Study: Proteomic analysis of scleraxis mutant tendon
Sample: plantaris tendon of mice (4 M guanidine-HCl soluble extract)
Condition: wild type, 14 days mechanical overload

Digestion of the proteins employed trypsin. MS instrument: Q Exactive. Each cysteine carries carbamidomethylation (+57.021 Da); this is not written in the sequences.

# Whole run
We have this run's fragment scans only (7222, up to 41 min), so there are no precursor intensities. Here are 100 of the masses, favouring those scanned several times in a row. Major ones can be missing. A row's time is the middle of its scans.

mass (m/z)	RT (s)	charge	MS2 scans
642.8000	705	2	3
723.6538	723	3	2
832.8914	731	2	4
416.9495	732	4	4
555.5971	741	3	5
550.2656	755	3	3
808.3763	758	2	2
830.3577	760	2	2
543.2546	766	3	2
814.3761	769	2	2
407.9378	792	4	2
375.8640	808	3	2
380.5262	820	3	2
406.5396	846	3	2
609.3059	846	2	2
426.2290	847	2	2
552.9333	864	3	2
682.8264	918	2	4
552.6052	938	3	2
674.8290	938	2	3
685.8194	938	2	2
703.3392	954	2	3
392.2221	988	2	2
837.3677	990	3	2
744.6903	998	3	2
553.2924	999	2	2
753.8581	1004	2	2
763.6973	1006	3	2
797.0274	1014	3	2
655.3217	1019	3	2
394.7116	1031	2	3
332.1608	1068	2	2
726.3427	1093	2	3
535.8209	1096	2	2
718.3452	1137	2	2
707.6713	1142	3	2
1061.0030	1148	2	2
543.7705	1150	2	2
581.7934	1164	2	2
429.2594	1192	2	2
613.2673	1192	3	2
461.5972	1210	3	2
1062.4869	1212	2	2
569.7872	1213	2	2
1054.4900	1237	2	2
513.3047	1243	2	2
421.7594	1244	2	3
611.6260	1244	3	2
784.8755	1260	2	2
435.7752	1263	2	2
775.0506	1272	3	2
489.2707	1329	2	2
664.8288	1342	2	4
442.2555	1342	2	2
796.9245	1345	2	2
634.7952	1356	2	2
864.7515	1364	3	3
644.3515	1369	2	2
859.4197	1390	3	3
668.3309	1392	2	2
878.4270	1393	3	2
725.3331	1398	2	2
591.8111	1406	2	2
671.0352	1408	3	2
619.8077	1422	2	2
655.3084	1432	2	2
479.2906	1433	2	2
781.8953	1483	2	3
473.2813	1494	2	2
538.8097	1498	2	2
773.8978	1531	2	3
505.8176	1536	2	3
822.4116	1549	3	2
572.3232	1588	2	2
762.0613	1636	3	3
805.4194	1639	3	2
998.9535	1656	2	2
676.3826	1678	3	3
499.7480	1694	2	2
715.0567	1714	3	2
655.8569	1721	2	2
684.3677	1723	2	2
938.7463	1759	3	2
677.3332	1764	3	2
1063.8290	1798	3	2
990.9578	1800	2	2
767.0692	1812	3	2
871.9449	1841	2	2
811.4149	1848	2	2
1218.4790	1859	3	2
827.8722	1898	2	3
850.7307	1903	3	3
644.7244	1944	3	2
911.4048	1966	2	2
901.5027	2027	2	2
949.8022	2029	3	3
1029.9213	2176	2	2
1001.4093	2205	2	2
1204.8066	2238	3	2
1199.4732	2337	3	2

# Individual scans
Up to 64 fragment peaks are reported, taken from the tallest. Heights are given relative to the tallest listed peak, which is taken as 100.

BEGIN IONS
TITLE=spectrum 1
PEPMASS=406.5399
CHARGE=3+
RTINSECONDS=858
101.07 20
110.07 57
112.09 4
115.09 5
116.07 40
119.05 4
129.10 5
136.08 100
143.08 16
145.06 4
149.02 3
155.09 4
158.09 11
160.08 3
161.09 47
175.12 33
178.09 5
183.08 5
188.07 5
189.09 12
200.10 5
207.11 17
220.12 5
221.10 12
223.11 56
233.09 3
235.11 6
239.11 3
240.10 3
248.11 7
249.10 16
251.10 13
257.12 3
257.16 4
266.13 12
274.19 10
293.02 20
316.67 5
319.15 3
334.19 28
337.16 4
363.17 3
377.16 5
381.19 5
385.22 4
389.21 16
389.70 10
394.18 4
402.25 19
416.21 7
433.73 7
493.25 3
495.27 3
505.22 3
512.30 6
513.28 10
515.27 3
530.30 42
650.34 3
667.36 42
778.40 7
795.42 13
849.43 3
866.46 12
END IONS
Assignment: TSYAQHQQVR (99%)
Source protein: Small ribosomal subunit protein eS1 (Rps3a, P97351)
Fragment assignments:
ion	m/z
y1	175.12
y2	274.19
y3	402.25
y4	530.30
y5	667.36
y5++	334.19
y6	795.42
y7	866.46
y7++	433.73
y8++	515.27
b2	189.09
y1-NH3	158.09
y2-NH3	257.16
y3-NH3	385.22
y4-H2O	512.30
y4-NH3	513.28
y5-NH3	650.34
y6-NH3	778.40
y6-NH3++	389.70
y7-NH3	849.43
a2	161.09
internal-AQ	200.10
internal-YA-CO	207.11
internal-SY-CO	223.11
internal-SY-H2O	233.09
internal-YA	235.11
internal-SY	251.10
internal-QQ	257.12
internal-QH	266.13
internal-AQH	337.16
internal-YAQ	363.17
internal-QHQ	394.18
internal-HQQV	493.25
imm Q	101.07
imm H	110.07
imm R-NH3	112.09
imm Y	136.08

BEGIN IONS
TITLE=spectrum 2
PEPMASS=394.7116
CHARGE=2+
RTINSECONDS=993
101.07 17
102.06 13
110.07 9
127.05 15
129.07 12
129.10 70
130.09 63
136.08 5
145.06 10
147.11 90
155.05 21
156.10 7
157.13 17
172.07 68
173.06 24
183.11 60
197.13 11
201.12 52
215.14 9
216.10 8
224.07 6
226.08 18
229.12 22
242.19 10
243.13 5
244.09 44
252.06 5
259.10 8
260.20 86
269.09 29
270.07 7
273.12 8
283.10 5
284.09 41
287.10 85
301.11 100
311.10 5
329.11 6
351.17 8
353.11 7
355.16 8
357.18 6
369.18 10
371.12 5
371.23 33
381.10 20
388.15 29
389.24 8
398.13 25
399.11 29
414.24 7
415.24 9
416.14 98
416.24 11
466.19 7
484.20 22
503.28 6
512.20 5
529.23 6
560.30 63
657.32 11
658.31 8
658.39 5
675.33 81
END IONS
Assignment: LDGNEIK (99%)
Source protein: Fibromodulin (Fmod, P50608) (or a close relative)
Fragment assignments:
ion	m/z
y1	147.11
y2	260.20
y3	389.24
y4	503.28
y5	560.30
y6	675.33
b2	229.12
b5	529.23
y1-H2O	129.10
y1-NH3	130.09
y2-H2O	242.19
y3-H2O	371.23
y6-H2O	657.32
y6-NH3	658.31
b5-NH3	512.20
a2	201.12
internal-GNE-H2O	283.10
internal-DGN	287.10
internal-GNE	301.11
internal-NEI	357.18
internal-DGNE	416.14
imm E	102.06

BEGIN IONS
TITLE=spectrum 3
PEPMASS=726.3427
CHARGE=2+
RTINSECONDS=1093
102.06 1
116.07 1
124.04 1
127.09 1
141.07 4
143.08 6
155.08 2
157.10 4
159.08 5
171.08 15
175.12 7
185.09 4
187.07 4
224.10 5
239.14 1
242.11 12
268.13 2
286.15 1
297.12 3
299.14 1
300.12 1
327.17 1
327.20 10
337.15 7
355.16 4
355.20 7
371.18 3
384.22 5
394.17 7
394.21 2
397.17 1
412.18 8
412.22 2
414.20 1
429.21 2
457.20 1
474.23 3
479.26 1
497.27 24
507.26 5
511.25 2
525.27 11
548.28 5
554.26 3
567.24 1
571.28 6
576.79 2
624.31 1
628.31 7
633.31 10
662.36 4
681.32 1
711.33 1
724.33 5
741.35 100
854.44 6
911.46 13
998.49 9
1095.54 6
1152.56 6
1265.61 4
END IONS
Assignment: GEP[Oxidation]GPSGLP[Oxidation]GPP[Oxidation]GER (75%)
Source protein: Collagen alpha-1(I) chain (Col1a1, P11087), if the peptide is right
Fragment assignments:
ion	m/z
y1	175.12
y4	474.23
y5	571.28
y6	628.31
y7	741.35
y7++	371.18
y8	854.44
y9	911.46
y10	998.49
y11	1095.54
y11++	548.28
y12	1152.56
y12++	576.79
y13	1265.61
y13++	633.31
b2	187.07
b3	300.12
b8	711.33
y4-NH3	457.20
y5-NH3	554.26
y7-NH3	724.33
y13-H2O++	624.31
a2	159.08
internal-GP-CO	127.09
internal-P[Oxidation]G-CO	143.08
internal-GP	155.08
internal-PS-CO	157.10
internal-P[Oxidation]G	171.08
internal-PS	185.09
internal-GPS-H2O	224.10
internal-GPS	242.11
internal-P[Oxidation]GP	268.13
internal-GPSG	299.14
internal-P[Oxidation]GPS	355.16
internal-PSGL	355.20
internal-EP[Oxidation]GP	397.17
internal-P[Oxidation]GPSG	412.18
internal-P[Oxidation]GPSGL	525.27
internal-P[Oxidation]GPP[Oxidation]GE	567.24
imm E	102.06

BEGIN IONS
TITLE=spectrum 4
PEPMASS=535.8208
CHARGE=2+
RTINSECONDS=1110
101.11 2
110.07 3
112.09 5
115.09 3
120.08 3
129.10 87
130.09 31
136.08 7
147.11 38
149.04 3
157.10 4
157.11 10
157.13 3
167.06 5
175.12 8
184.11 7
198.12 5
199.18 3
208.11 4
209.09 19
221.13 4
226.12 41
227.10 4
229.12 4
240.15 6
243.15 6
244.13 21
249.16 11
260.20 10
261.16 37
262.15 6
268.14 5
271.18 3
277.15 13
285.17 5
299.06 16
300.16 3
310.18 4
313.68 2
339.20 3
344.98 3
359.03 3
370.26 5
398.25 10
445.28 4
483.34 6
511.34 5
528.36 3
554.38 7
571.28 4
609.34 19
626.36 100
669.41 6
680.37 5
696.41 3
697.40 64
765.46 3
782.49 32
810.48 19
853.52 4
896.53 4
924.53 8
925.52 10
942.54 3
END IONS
Assignment: RQIIDAINK (99%)
Source protein: Collagen alpha-3(VI) chain (Col6a3, E9PWQ3)
Fragment assignments:
ion	m/z
y1	147.11
y2	261.16
y4	445.28
b2	285.17
b3	398.25
b4	511.34
b5	626.36
b5++	313.68
b6	697.40
b7	810.48
b8	924.53
y1-H2O	129.10
y1-NH3	130.09
y2-H2O	243.15
y2-NH3	244.13
b2-NH3	268.14
b5-NH3	609.34
b6-NH3	680.37
a3	370.26
a4	483.34
a6	669.41
a7	782.49
a8	896.53
internal-ID	229.12
internal-IDA	300.16
imm K	101.11
imm R-NH3	112.09

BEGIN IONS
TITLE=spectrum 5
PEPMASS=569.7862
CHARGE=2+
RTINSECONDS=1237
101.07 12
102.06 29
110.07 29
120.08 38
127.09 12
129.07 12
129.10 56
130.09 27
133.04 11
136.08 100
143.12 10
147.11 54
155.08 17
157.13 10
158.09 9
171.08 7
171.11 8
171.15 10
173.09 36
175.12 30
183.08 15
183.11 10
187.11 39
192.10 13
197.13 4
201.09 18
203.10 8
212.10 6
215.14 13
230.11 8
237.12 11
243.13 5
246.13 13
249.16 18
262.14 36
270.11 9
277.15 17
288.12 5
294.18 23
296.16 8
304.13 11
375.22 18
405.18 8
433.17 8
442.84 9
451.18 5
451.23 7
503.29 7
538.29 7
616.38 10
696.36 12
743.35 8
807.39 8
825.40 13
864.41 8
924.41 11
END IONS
Assignment: EAIEGTYIDK (99%)
Source protein: Small ribosomal subunit protein uS17 (Rps11, P62281)
Fragment assignments:
ion	m/z
y1	147.11
y2	262.14
y3	375.22
y4	538.29
y6	696.36
y7	825.40
b2	201.09
y1-H2O	129.10
y1-NH3	130.09
y7-H2O	807.39
b2-H2O	183.08
b3-H2O	296.16
a1	102.06
a2	173.09
internal-IE-CO	215.14
internal-IE	243.13
internal-YI-CO	249.16
internal-EGT-H2O	270.11
internal-YI	277.15
internal-EGT	288.12
internal-EGTY	451.18
imm Y	136.08

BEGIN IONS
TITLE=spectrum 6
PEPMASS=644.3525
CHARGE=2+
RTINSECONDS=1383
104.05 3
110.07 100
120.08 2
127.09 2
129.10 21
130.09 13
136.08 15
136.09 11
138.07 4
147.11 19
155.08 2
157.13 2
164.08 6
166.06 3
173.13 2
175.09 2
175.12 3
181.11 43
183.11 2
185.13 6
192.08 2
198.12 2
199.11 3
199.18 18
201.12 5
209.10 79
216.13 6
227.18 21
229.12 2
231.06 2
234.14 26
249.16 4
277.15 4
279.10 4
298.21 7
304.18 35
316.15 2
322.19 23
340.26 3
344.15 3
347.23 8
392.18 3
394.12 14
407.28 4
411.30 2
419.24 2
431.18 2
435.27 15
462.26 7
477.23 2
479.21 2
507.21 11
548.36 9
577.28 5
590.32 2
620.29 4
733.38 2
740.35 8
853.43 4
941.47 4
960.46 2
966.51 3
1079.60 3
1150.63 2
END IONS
Assignment: HALIIYDDLSK (99%)
Source protein: ATP synthase F(1) complex subunit alpha, mitochondrial (Atp5f1a, Q03265)
Fragment assignments:
ion	m/z
y1	147.11
y2	234.14
y3	347.23
y4	462.26
y5	577.28
y6	740.35
y7	853.43
y8	966.51
y9	1079.60
y10	1150.63
b2	209.10
b3	322.19
b4	435.27
b5	548.36
b8	941.47
y1-H2O	129.10
y1-NH3	130.09
y2-H2O	216.13
b3-H2O	304.18
a2	181.11
a4	407.28
internal-AL-CO	157.13
internal-LS-CO	173.13
internal-LS-H2O	183.11
internal-AL	185.13
internal-LI-CO	199.18
internal-LS	201.12
internal-LI	227.18
internal-DL	229.12
internal-DD	231.06
internal-IY-CO	249.16
internal-IY	277.15
internal-YD	279.10
internal-ALI	298.21
internal-DLS	316.15
internal-LII	340.26
internal-DDL	344.15
internal-IYD	392.18
internal-YDD	394.12
internal-ALII	411.30
internal-DDLS	431.18
internal-IYDD	507.21
imm H	110.07
imm Y	136.08

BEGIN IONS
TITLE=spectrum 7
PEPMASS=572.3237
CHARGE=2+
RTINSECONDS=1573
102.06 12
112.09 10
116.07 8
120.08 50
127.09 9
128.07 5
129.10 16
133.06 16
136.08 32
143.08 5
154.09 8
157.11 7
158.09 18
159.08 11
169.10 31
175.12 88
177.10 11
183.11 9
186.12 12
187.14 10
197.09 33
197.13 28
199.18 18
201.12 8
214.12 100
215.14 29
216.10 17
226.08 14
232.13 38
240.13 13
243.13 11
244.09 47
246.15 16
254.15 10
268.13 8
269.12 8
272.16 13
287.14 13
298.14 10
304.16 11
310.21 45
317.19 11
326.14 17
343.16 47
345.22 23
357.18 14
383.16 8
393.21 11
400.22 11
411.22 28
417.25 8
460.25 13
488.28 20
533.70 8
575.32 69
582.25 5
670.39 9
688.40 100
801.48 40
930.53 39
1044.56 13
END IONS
Assignment: VNEILSALER (99%)
Source protein: EMILIN-1 (Emilin1, Q99K41)
Fragment assignments:
ion	m/z
y1	175.12
y2	304.16
y3	417.25
y4	488.28
y5	575.32
y6	688.40
y7	801.48
y8	930.53
y9	1044.56
b2	214.12
b3	343.16
y1-H2O	157.11
y1-NH3	158.09
y2-NH3	287.14
y3-NH3	400.22
y6-H2O	670.39
b2-NH3	197.09
b3-NH3	326.14
a2	186.12
internal-SA	159.08
internal-LS-H2O	183.11
internal-LS	201.12
internal-EI-CO	215.14
internal-NE-CO	216.10
internal-NE-H2O	226.08
internal-EI	243.13
internal-NE	244.09
internal-LSA-H2O	254.15
internal-LSA	272.16
internal-NEI	357.18
imm E	102.06
imm R-NH3	112.09

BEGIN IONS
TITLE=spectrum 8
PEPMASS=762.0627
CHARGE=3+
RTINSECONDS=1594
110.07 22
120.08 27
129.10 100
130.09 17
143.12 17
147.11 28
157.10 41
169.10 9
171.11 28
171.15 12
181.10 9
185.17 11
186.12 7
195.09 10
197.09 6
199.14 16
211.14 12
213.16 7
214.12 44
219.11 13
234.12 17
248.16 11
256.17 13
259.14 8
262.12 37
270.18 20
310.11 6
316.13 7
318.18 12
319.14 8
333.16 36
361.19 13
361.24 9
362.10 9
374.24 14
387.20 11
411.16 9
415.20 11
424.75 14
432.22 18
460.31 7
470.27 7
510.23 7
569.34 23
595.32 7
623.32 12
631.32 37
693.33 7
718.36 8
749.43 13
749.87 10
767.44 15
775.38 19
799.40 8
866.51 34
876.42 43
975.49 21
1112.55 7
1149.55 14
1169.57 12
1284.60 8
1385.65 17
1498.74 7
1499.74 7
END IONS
Assignment: GVVNFAVVITDGHVTGSPCGGIK (99%)
Source protein: Collagen alpha-2(VI) chain (Col6a2, Q02788)
Fragment assignments:
ion	m/z
y1	147.11
y4	374.24
y6	631.32
y7	718.36
y8	775.38
y9	876.42
y10	975.49
y11	1112.55
y12	1169.57
y13	1284.60
y14	1385.65
y14++	693.33
y15	1498.74
y15++	749.87
y16++	799.40
b2	157.10
b3	256.17
y1-NH3	130.09
a2	129.10
internal-AV-CO	143.12
internal-AV	171.11
internal-VV-CO	171.15
internal-VI-CO	185.17
internal-VN-CO	186.12
internal-GH	195.09
internal-VV	199.14
internal-VI	213.16
internal-VN	214.12
internal-FA	219.11
internal-NF-CO	234.12
internal-NF	262.12
internal-AVV	270.18
internal-DGH	310.11
internal-FAV	318.18
internal-NFA	333.16
internal-VNF	361.19
internal-TDGH	411.16
internal-VNFA	432.22
imm H	110.07
imm F	120.08
y15 iso1	1499.74
Likely interfering peptide: KQNVVPTVVAVGGDVDMDVLTK (3+), giving y2 248.16, y3 361.24, y4 460.31, b4 470.27, b5 569.34, b7 767.44, b8 866.51, y11 1149.55

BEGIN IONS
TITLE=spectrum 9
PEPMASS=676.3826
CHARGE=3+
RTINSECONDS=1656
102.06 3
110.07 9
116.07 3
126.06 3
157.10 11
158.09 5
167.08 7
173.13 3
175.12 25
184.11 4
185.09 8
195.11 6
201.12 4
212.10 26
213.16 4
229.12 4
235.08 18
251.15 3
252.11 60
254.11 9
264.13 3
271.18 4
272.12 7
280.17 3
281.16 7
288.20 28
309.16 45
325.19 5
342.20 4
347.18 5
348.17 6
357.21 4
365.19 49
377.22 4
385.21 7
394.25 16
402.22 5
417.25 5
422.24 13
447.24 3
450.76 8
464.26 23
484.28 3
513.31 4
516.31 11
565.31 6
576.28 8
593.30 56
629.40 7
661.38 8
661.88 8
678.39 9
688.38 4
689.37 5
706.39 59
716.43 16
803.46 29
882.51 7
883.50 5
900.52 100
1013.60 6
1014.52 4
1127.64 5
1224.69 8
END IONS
Assignment: NHLVEIPPNLPSSLVELR (99%)
Source protein: Biglycan (Bgn, P28653)
Fragment assignments:
ion	m/z
y1	175.12
y2	288.20
y3	417.25
y4	516.31
y5	629.40
y6	716.43
y7	803.46
y8	900.52
y8++	450.76
y9	1013.60
y12++	661.38
b2	252.11
b3	365.19
b4	464.26
b5	593.30
b6	706.39
b7++	402.22
y1-NH3	158.09
y2-NH3	271.18
y8-H2O	882.51
y8-NH3	883.50
b2-NH3	235.08
b3-H2O	347.18
b3-NH3	348.17
b4-NH3	447.24
b5-NH3	576.28
b6-H2O	688.38
b6-NH3	689.37
a5	565.31
a6	678.39
internal-PS-CO	157.10
internal-PS-H2O	167.08
internal-SL-CO	173.13
internal-PN-CO	184.11
internal-PS	185.09
internal-PP	195.11
internal-SL	201.12
internal-PN	212.10
internal-LV	213.16
internal-VE	229.12
internal-HL	251.15
internal-PSS-H2O	254.11
internal-PSS	272.12
internal-PPN	309.16
internal-PNL	325.19
internal-LVE	342.20
internal-LPSS	385.21
internal-IPPN	422.24
internal-PSSLV	484.28
imm E	102.06
imm H	110.07
y12++ iso1	661.88

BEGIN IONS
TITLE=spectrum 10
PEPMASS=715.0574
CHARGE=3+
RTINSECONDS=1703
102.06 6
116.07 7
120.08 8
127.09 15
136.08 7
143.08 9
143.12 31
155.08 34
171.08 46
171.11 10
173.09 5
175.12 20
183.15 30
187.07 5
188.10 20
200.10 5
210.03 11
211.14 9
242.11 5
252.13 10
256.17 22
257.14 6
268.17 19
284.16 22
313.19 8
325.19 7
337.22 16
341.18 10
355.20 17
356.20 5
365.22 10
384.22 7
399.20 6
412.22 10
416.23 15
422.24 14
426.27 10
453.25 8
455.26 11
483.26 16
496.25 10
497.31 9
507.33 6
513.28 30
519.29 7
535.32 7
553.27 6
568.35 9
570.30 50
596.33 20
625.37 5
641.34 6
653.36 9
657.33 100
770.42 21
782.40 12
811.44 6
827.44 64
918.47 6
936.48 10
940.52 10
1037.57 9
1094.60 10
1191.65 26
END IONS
Assignment: GLP[Oxidation]GIAGALGEPGPLGISGPP[Oxidation]GAR (65%)
Source protein: Collagen alpha-2(I) chain (Col1a2, Q01149), if the peptide is right
Fragment assignments:
ion	m/z
y1	175.12
y4	416.23
y5	513.28
y5++	257.14
y6	570.30
y7	657.33
y8	770.42
y9	827.44
y10	940.52
y11	1037.57
y11++	519.29
y12	1094.60
y13	1191.65
y13++	596.33
b2	171.11
b3	284.16
b4	341.18
b8	653.36
y4-NH3	399.20
y4-NH3++	200.10
y5-NH3	496.25
y6-NH3	553.27
a2	143.12
a3	256.17
a4	313.19
a8	625.37
internal-PG-CO	127.09
internal-P[Oxidation]G-CO	143.08
internal-PG	155.08
internal-P[Oxidation]G	171.08
internal-PL-CO	183.15
internal-GE	187.07
internal-PL	211.14
internal-SGP	242.11
internal-PGP	252.13
internal-GPL	268.17
internal-GPLG	325.19
internal-P[Oxidation]GIA	355.20
internal-PGPL	365.22
internal-P[Oxidation]GIAG	412.22
internal-PGPLG	422.24
internal-P[Oxidation]GIAGA	483.26
internal-PGPLGI	535.32
imm E	102.06

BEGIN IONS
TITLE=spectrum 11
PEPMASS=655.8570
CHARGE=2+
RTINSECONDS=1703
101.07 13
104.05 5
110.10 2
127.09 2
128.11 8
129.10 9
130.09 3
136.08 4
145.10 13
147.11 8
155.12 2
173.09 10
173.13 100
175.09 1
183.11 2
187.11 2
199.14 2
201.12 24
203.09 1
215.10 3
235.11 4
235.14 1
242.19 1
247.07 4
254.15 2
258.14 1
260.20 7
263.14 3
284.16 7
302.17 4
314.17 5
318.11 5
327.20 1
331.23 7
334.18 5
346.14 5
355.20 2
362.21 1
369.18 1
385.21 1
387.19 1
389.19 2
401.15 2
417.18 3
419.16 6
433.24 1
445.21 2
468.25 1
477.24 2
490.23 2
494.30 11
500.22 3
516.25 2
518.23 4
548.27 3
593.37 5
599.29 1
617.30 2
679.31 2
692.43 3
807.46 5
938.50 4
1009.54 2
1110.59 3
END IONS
Assignment: TVTAMDVVYALK (99%)
Source protein: Histone H4 (H4c1, P62806)
Fragment assignments:
ion	m/z
y1	147.11
y2	260.20
y3	331.23
y4	494.30
y5	593.37
y6	692.43
y7	807.46
y8	938.50
y9	1009.54
y10	1110.59
b2	201.12
b3	302.17
y1-H2O	129.10
y1-NH3	130.09
y2-H2O	242.19
b2-H2O	183.11
b3-H2O	284.16
b4-H2O	355.20
a2	173.13
internal-TA-CO	145.10
internal-TA	173.09
internal-AM-CO	175.09
internal-DV-CO	187.11
internal-VV	199.14
internal-AM	203.09
internal-DV	215.10
internal-YA	235.11
internal-VY-CO	235.14
internal-MD	247.07
internal-VY	263.14
internal-DVV	314.17
internal-AMD	318.11
internal-VYA	334.18
internal-MDV	346.14
internal-VVY	362.21
internal-AMDV	417.18
internal-TAMD	419.16
internal-VVYA	433.24
internal-MDVV	445.21
internal-DVVY	477.24
imm M	104.05
imm Y	136.08

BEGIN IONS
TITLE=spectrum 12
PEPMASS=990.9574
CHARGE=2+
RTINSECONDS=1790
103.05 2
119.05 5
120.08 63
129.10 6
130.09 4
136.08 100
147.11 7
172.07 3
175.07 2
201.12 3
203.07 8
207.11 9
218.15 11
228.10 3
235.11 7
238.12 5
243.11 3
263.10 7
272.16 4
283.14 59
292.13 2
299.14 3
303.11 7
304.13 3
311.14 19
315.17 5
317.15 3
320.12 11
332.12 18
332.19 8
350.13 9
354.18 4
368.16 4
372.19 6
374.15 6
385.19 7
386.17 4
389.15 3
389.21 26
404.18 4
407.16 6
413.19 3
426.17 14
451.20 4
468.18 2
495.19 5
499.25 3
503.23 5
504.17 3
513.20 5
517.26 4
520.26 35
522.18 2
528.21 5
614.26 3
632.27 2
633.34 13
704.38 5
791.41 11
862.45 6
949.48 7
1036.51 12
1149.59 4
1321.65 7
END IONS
Assignment: YFDSFGDLSSASAIMGNAK (99%)
Source protein: Beta-globin (Hbbt1, A8DUK2)
Fragment assignments:
ion	m/z
y1	147.11
y2	218.15
y3	332.19
y4	389.21
y5	520.26
y6	633.34
y7	704.38
y8	791.41
y9	862.45
y10	949.48
y11	1036.51
y12	1149.59
y14	1321.65
b2	311.14
b3	426.17
b4	513.20
y1-H2O	129.10
y1-NH3	130.09
y2-NH3	201.12
y3-NH3	315.17
y4-NH3	372.19
y5-NH3	503.23
b4-H2O	495.19
a2	283.14
internal-GN	172.07
internal-SS	175.07
internal-DS	203.07
internal-SF-CO	207.11
internal-SF	235.11
internal-GNA	243.11
internal-FD	263.10
internal-SAI	272.16
internal-SFG	292.13
internal-MGN	303.11
internal-SASA	317.15
internal-FGD	320.12
internal-FDS-H2O	332.12
internal-FDS	350.13
internal-MGNA	374.15
internal-DSFG	407.16
imm F	120.08
imm Y	136.08

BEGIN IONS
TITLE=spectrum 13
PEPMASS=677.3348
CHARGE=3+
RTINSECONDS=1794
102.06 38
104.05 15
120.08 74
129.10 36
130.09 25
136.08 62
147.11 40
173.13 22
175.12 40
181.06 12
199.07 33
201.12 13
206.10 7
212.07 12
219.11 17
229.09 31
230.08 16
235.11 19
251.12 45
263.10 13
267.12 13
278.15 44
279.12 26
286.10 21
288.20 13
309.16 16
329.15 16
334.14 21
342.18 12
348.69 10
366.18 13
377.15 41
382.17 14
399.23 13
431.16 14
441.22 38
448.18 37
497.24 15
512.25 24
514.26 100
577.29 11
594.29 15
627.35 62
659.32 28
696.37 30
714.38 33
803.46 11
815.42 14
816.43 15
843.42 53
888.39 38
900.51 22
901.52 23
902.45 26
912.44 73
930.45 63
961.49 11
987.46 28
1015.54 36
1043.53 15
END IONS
Assignment: RLEDLSESIVNDFAYMK (99%)
Source protein: Transmembrane emp24 domain-containing protein 10 (Tmed10, Q9D1D4)
Fragment assignments:
ion	m/z
y1	147.11
y2	278.15
y3	441.22
y4	512.25
y5	659.32
y7	888.39
y8	987.46
y10++	594.29
b3	399.23
b4	514.26
b5	627.35
b6	714.38
b7	843.42
b8	930.45
b9	1043.53
y1-H2O	129.10
y1-NH3	130.09
b4-NH3	497.24
b6-H2O	696.37
b6-H2O++	348.69
b8-H2O	912.44
a7	815.42
a8	902.45
a9	1015.54
internal-LS-CO	173.13
internal-LS	201.12
internal-FA	219.11
internal-ND	230.08
internal-AY	235.11
internal-DF	263.10
internal-VND	329.15
internal-DFA	334.14
internal-NDF	377.15
internal-FAY	382.17
internal-NDFA	448.18
imm E	102.06
imm M	104.05
imm F	120.08
imm Y	136.08

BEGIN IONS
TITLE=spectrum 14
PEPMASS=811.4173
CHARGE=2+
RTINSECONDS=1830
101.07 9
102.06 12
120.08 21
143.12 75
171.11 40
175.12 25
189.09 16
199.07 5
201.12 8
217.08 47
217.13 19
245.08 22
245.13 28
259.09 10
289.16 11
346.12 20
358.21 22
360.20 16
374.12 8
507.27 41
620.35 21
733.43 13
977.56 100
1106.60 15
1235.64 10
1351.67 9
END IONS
Assignment: AVTDEEPFLIFANR (99%)
Source protein: Prolow-density lipoprotein receptor-related protein 1 (Lrp1, Q91ZX7)
Fragment assignments:
ion	m/z
y1	175.12
y2	289.16
y3	360.20
y4	507.27
y5	620.35
y6	733.43
y8	977.56
y9	1106.60
y10	1235.64
b2	171.11
a2	143.12
internal-TD-CO	189.09
internal-TD-H2O	199.07
internal-VT	201.12
internal-TD	217.08
internal-PF-CO	217.13
internal-DE	245.08
internal-PF	245.13
internal-EE	259.09
internal-TDE	346.12
internal-PFL	358.21
internal-DEE	374.12
imm E	102.06
imm F	120.08

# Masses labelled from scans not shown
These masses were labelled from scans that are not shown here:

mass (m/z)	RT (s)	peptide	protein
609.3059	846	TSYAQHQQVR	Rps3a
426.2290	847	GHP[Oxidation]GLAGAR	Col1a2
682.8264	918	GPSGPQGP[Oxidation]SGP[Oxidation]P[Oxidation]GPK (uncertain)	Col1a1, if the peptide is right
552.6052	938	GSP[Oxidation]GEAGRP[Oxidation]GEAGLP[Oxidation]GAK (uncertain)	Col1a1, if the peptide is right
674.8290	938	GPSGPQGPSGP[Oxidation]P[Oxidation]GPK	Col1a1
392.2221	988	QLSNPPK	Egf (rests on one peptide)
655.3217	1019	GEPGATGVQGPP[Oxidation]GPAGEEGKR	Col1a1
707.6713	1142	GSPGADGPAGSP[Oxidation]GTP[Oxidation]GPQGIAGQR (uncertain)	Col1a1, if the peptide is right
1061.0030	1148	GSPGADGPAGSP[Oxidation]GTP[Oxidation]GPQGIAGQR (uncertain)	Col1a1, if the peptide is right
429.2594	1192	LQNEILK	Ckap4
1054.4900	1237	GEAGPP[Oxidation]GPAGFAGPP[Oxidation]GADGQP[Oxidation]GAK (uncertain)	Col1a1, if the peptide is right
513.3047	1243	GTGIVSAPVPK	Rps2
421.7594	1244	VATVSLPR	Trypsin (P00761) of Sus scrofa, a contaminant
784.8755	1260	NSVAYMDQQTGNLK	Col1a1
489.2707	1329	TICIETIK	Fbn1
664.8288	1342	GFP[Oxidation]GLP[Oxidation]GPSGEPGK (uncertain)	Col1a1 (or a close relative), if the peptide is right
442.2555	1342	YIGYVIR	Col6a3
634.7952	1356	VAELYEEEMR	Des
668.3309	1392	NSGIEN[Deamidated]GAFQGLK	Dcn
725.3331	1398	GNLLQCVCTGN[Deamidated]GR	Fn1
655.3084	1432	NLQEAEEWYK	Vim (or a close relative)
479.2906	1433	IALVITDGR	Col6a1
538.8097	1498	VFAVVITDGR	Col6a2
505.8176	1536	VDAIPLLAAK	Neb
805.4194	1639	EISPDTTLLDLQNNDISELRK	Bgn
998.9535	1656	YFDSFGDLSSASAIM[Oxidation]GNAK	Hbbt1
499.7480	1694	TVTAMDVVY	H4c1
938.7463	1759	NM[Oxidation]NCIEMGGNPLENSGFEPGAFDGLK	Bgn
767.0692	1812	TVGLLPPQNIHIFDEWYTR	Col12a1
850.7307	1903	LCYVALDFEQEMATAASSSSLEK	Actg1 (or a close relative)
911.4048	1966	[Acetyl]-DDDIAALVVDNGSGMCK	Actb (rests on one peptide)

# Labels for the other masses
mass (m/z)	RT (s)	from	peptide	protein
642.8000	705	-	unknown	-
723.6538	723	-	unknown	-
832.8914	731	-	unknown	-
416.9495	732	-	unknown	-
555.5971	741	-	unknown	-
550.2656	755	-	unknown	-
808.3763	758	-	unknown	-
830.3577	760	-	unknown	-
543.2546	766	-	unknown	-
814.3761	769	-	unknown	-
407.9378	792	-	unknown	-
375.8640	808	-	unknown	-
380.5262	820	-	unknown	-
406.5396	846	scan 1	TSYAQHQQVR	Rps3a
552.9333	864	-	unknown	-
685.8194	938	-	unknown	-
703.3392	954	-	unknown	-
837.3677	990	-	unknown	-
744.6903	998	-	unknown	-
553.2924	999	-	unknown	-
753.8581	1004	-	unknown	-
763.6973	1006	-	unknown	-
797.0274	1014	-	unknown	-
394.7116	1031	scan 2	LDGNEIK	Fmod (or a close relative)
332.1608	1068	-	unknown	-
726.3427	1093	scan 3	GEP[Oxidation]GPSGLP[Oxidation]GPP[Oxidation]GER (uncertain)	Col1a1, if the peptide is right
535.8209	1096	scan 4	RQIIDAINK	Col6a3
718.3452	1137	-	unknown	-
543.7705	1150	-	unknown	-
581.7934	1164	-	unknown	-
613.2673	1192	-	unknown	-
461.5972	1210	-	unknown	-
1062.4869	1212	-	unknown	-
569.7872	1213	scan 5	EAIEGTYIDK	Rps11
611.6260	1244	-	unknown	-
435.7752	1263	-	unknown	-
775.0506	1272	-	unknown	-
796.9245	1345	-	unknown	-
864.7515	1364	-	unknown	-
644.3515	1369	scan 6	HALIIYDDLSK	Atp5f1a
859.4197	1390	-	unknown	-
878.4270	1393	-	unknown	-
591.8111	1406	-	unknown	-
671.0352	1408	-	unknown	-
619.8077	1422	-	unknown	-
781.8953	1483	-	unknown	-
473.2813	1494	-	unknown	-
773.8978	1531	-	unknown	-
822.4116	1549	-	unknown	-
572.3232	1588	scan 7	VNEILSALER	Emilin1
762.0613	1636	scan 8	GVVNFAVVITDGHVTGSPCGGIK	Col6a2
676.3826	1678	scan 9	NHLVEIPPNLPSSLVELR	Bgn
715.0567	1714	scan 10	GLP[Oxidation]GIAGALGEPGPLGISGPP[Oxidation]GAR (uncertain)	Col1a2, if the peptide is right
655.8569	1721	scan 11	TVTAMDVVYALK	H4c1
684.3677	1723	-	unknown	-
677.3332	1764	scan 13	RLEDLSESIVNDFAYMK	Tmed10
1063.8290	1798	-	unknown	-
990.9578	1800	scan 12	YFDSFGDLSSASAIMGNAK	Hbbt1
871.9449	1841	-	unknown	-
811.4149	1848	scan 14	AVTDEEPFLIFANR	Lrp1
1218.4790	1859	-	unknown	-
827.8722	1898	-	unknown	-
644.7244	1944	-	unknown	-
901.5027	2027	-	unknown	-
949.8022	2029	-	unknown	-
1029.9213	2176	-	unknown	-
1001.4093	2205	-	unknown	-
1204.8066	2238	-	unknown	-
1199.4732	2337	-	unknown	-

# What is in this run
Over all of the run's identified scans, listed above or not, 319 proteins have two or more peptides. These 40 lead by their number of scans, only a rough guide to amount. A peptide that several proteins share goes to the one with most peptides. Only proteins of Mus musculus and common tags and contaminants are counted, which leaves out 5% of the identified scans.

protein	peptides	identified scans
Collagen alpha-3(VI) chain (Col6a3, E9PWQ3)	111	160
Fibronectin (Fn1, P11276)	100	140
Myosin-4 (Myh4, Q5SX39)	100	134
Collagen alpha-1(XII) chain (Col12a1, Q60847)	96	123
Collagen alpha-1(I) chain (Col1a1, P11087)	45	114
Collagen alpha-2(I) chain (Col1a2, Q01149)	55	113
Vimentin (Vim, P20152)	50	84
Albumin (ALB, P02769, Bos taurus), a common contaminant	48	70
Tenascin (Tnc, Q80YX1)	57	69
Prelamin-A/C (Lmna, P48678)	44	66
Myosin-9 (Myh9, Q8VDD5)	52	61
Collagen alpha-1(III) chain (Col3a1, P08121)	40	60
Periostin (Postn, Q62009)	39	58
Actin, cytoplasmic 2 (Actg1, P63260)	25	56
Plectin (Plec, Q9QXS1)	48	53
Fibrillin-1 (Fbn1, Q61554)	50	52
Myosin-1 (Myh1, Q5SX40)	35	45
Biglycan (Bgn, P28653)	25	45
Albumin (Alb, P07724)	33	41
Keratin, type I cytoskeletal 10 (KRT10, P13645, Homo sapiens), a common contaminant	26	40
Basement membrane-specific heparan sulfate proteoglycan core protein (Hspg2, Q05793)	32	35
Collagen alpha-1(VI) chain (Col6a1, Q04857)	25	34
Thrombospondin-4 (Thbs4, Q9Z1T2)	24	34
Keratin, type II cytoskeletal 2 epidermal (KRT2, P35908, Homo sapiens), a common contaminant	27	33
Collagen alpha-2(VI) chain (Col6a2, Q02788)	25	33
Filamin-A (Flna, Q8BTM8)	31	32
AHNAK nucleoprotein (Ahnak, E9Q616)	28	29
Fibromodulin (Fmod, P50608)	15	29
Vigilin (Hdlbp, Q8VDJ3)	27	28
Ribosome-binding protein 1 (Rrbp1, Q99PL5)	24	28
Collagen alpha-1(XIV) chain (Col14a1, Q80X19)	25	27
Pyruvate kinase PKM (Pkm, P52480)	23	26
Trypsin (P00761, Sus scrofa), a common contaminant	14	26
Fibrinogen beta chain (Fgb, Q8K0E8)	21	25
Serpin H1 (Serpinh1, P19324)	19	25
Keratin, type II cytoskeletal 1 (KRT1, P04264, Homo sapiens), a common contaminant	17	25
Decorin (Dcn, P28654)	14	25
ATP synthase F(1) complex subunit alpha, mitochondrial (Atp5f1a, Q03265)	20	24
Tenascin XB (Tnxb, A0A5F8MPH8)	22	23
Titin (Ttn, A2ASS6)	20	22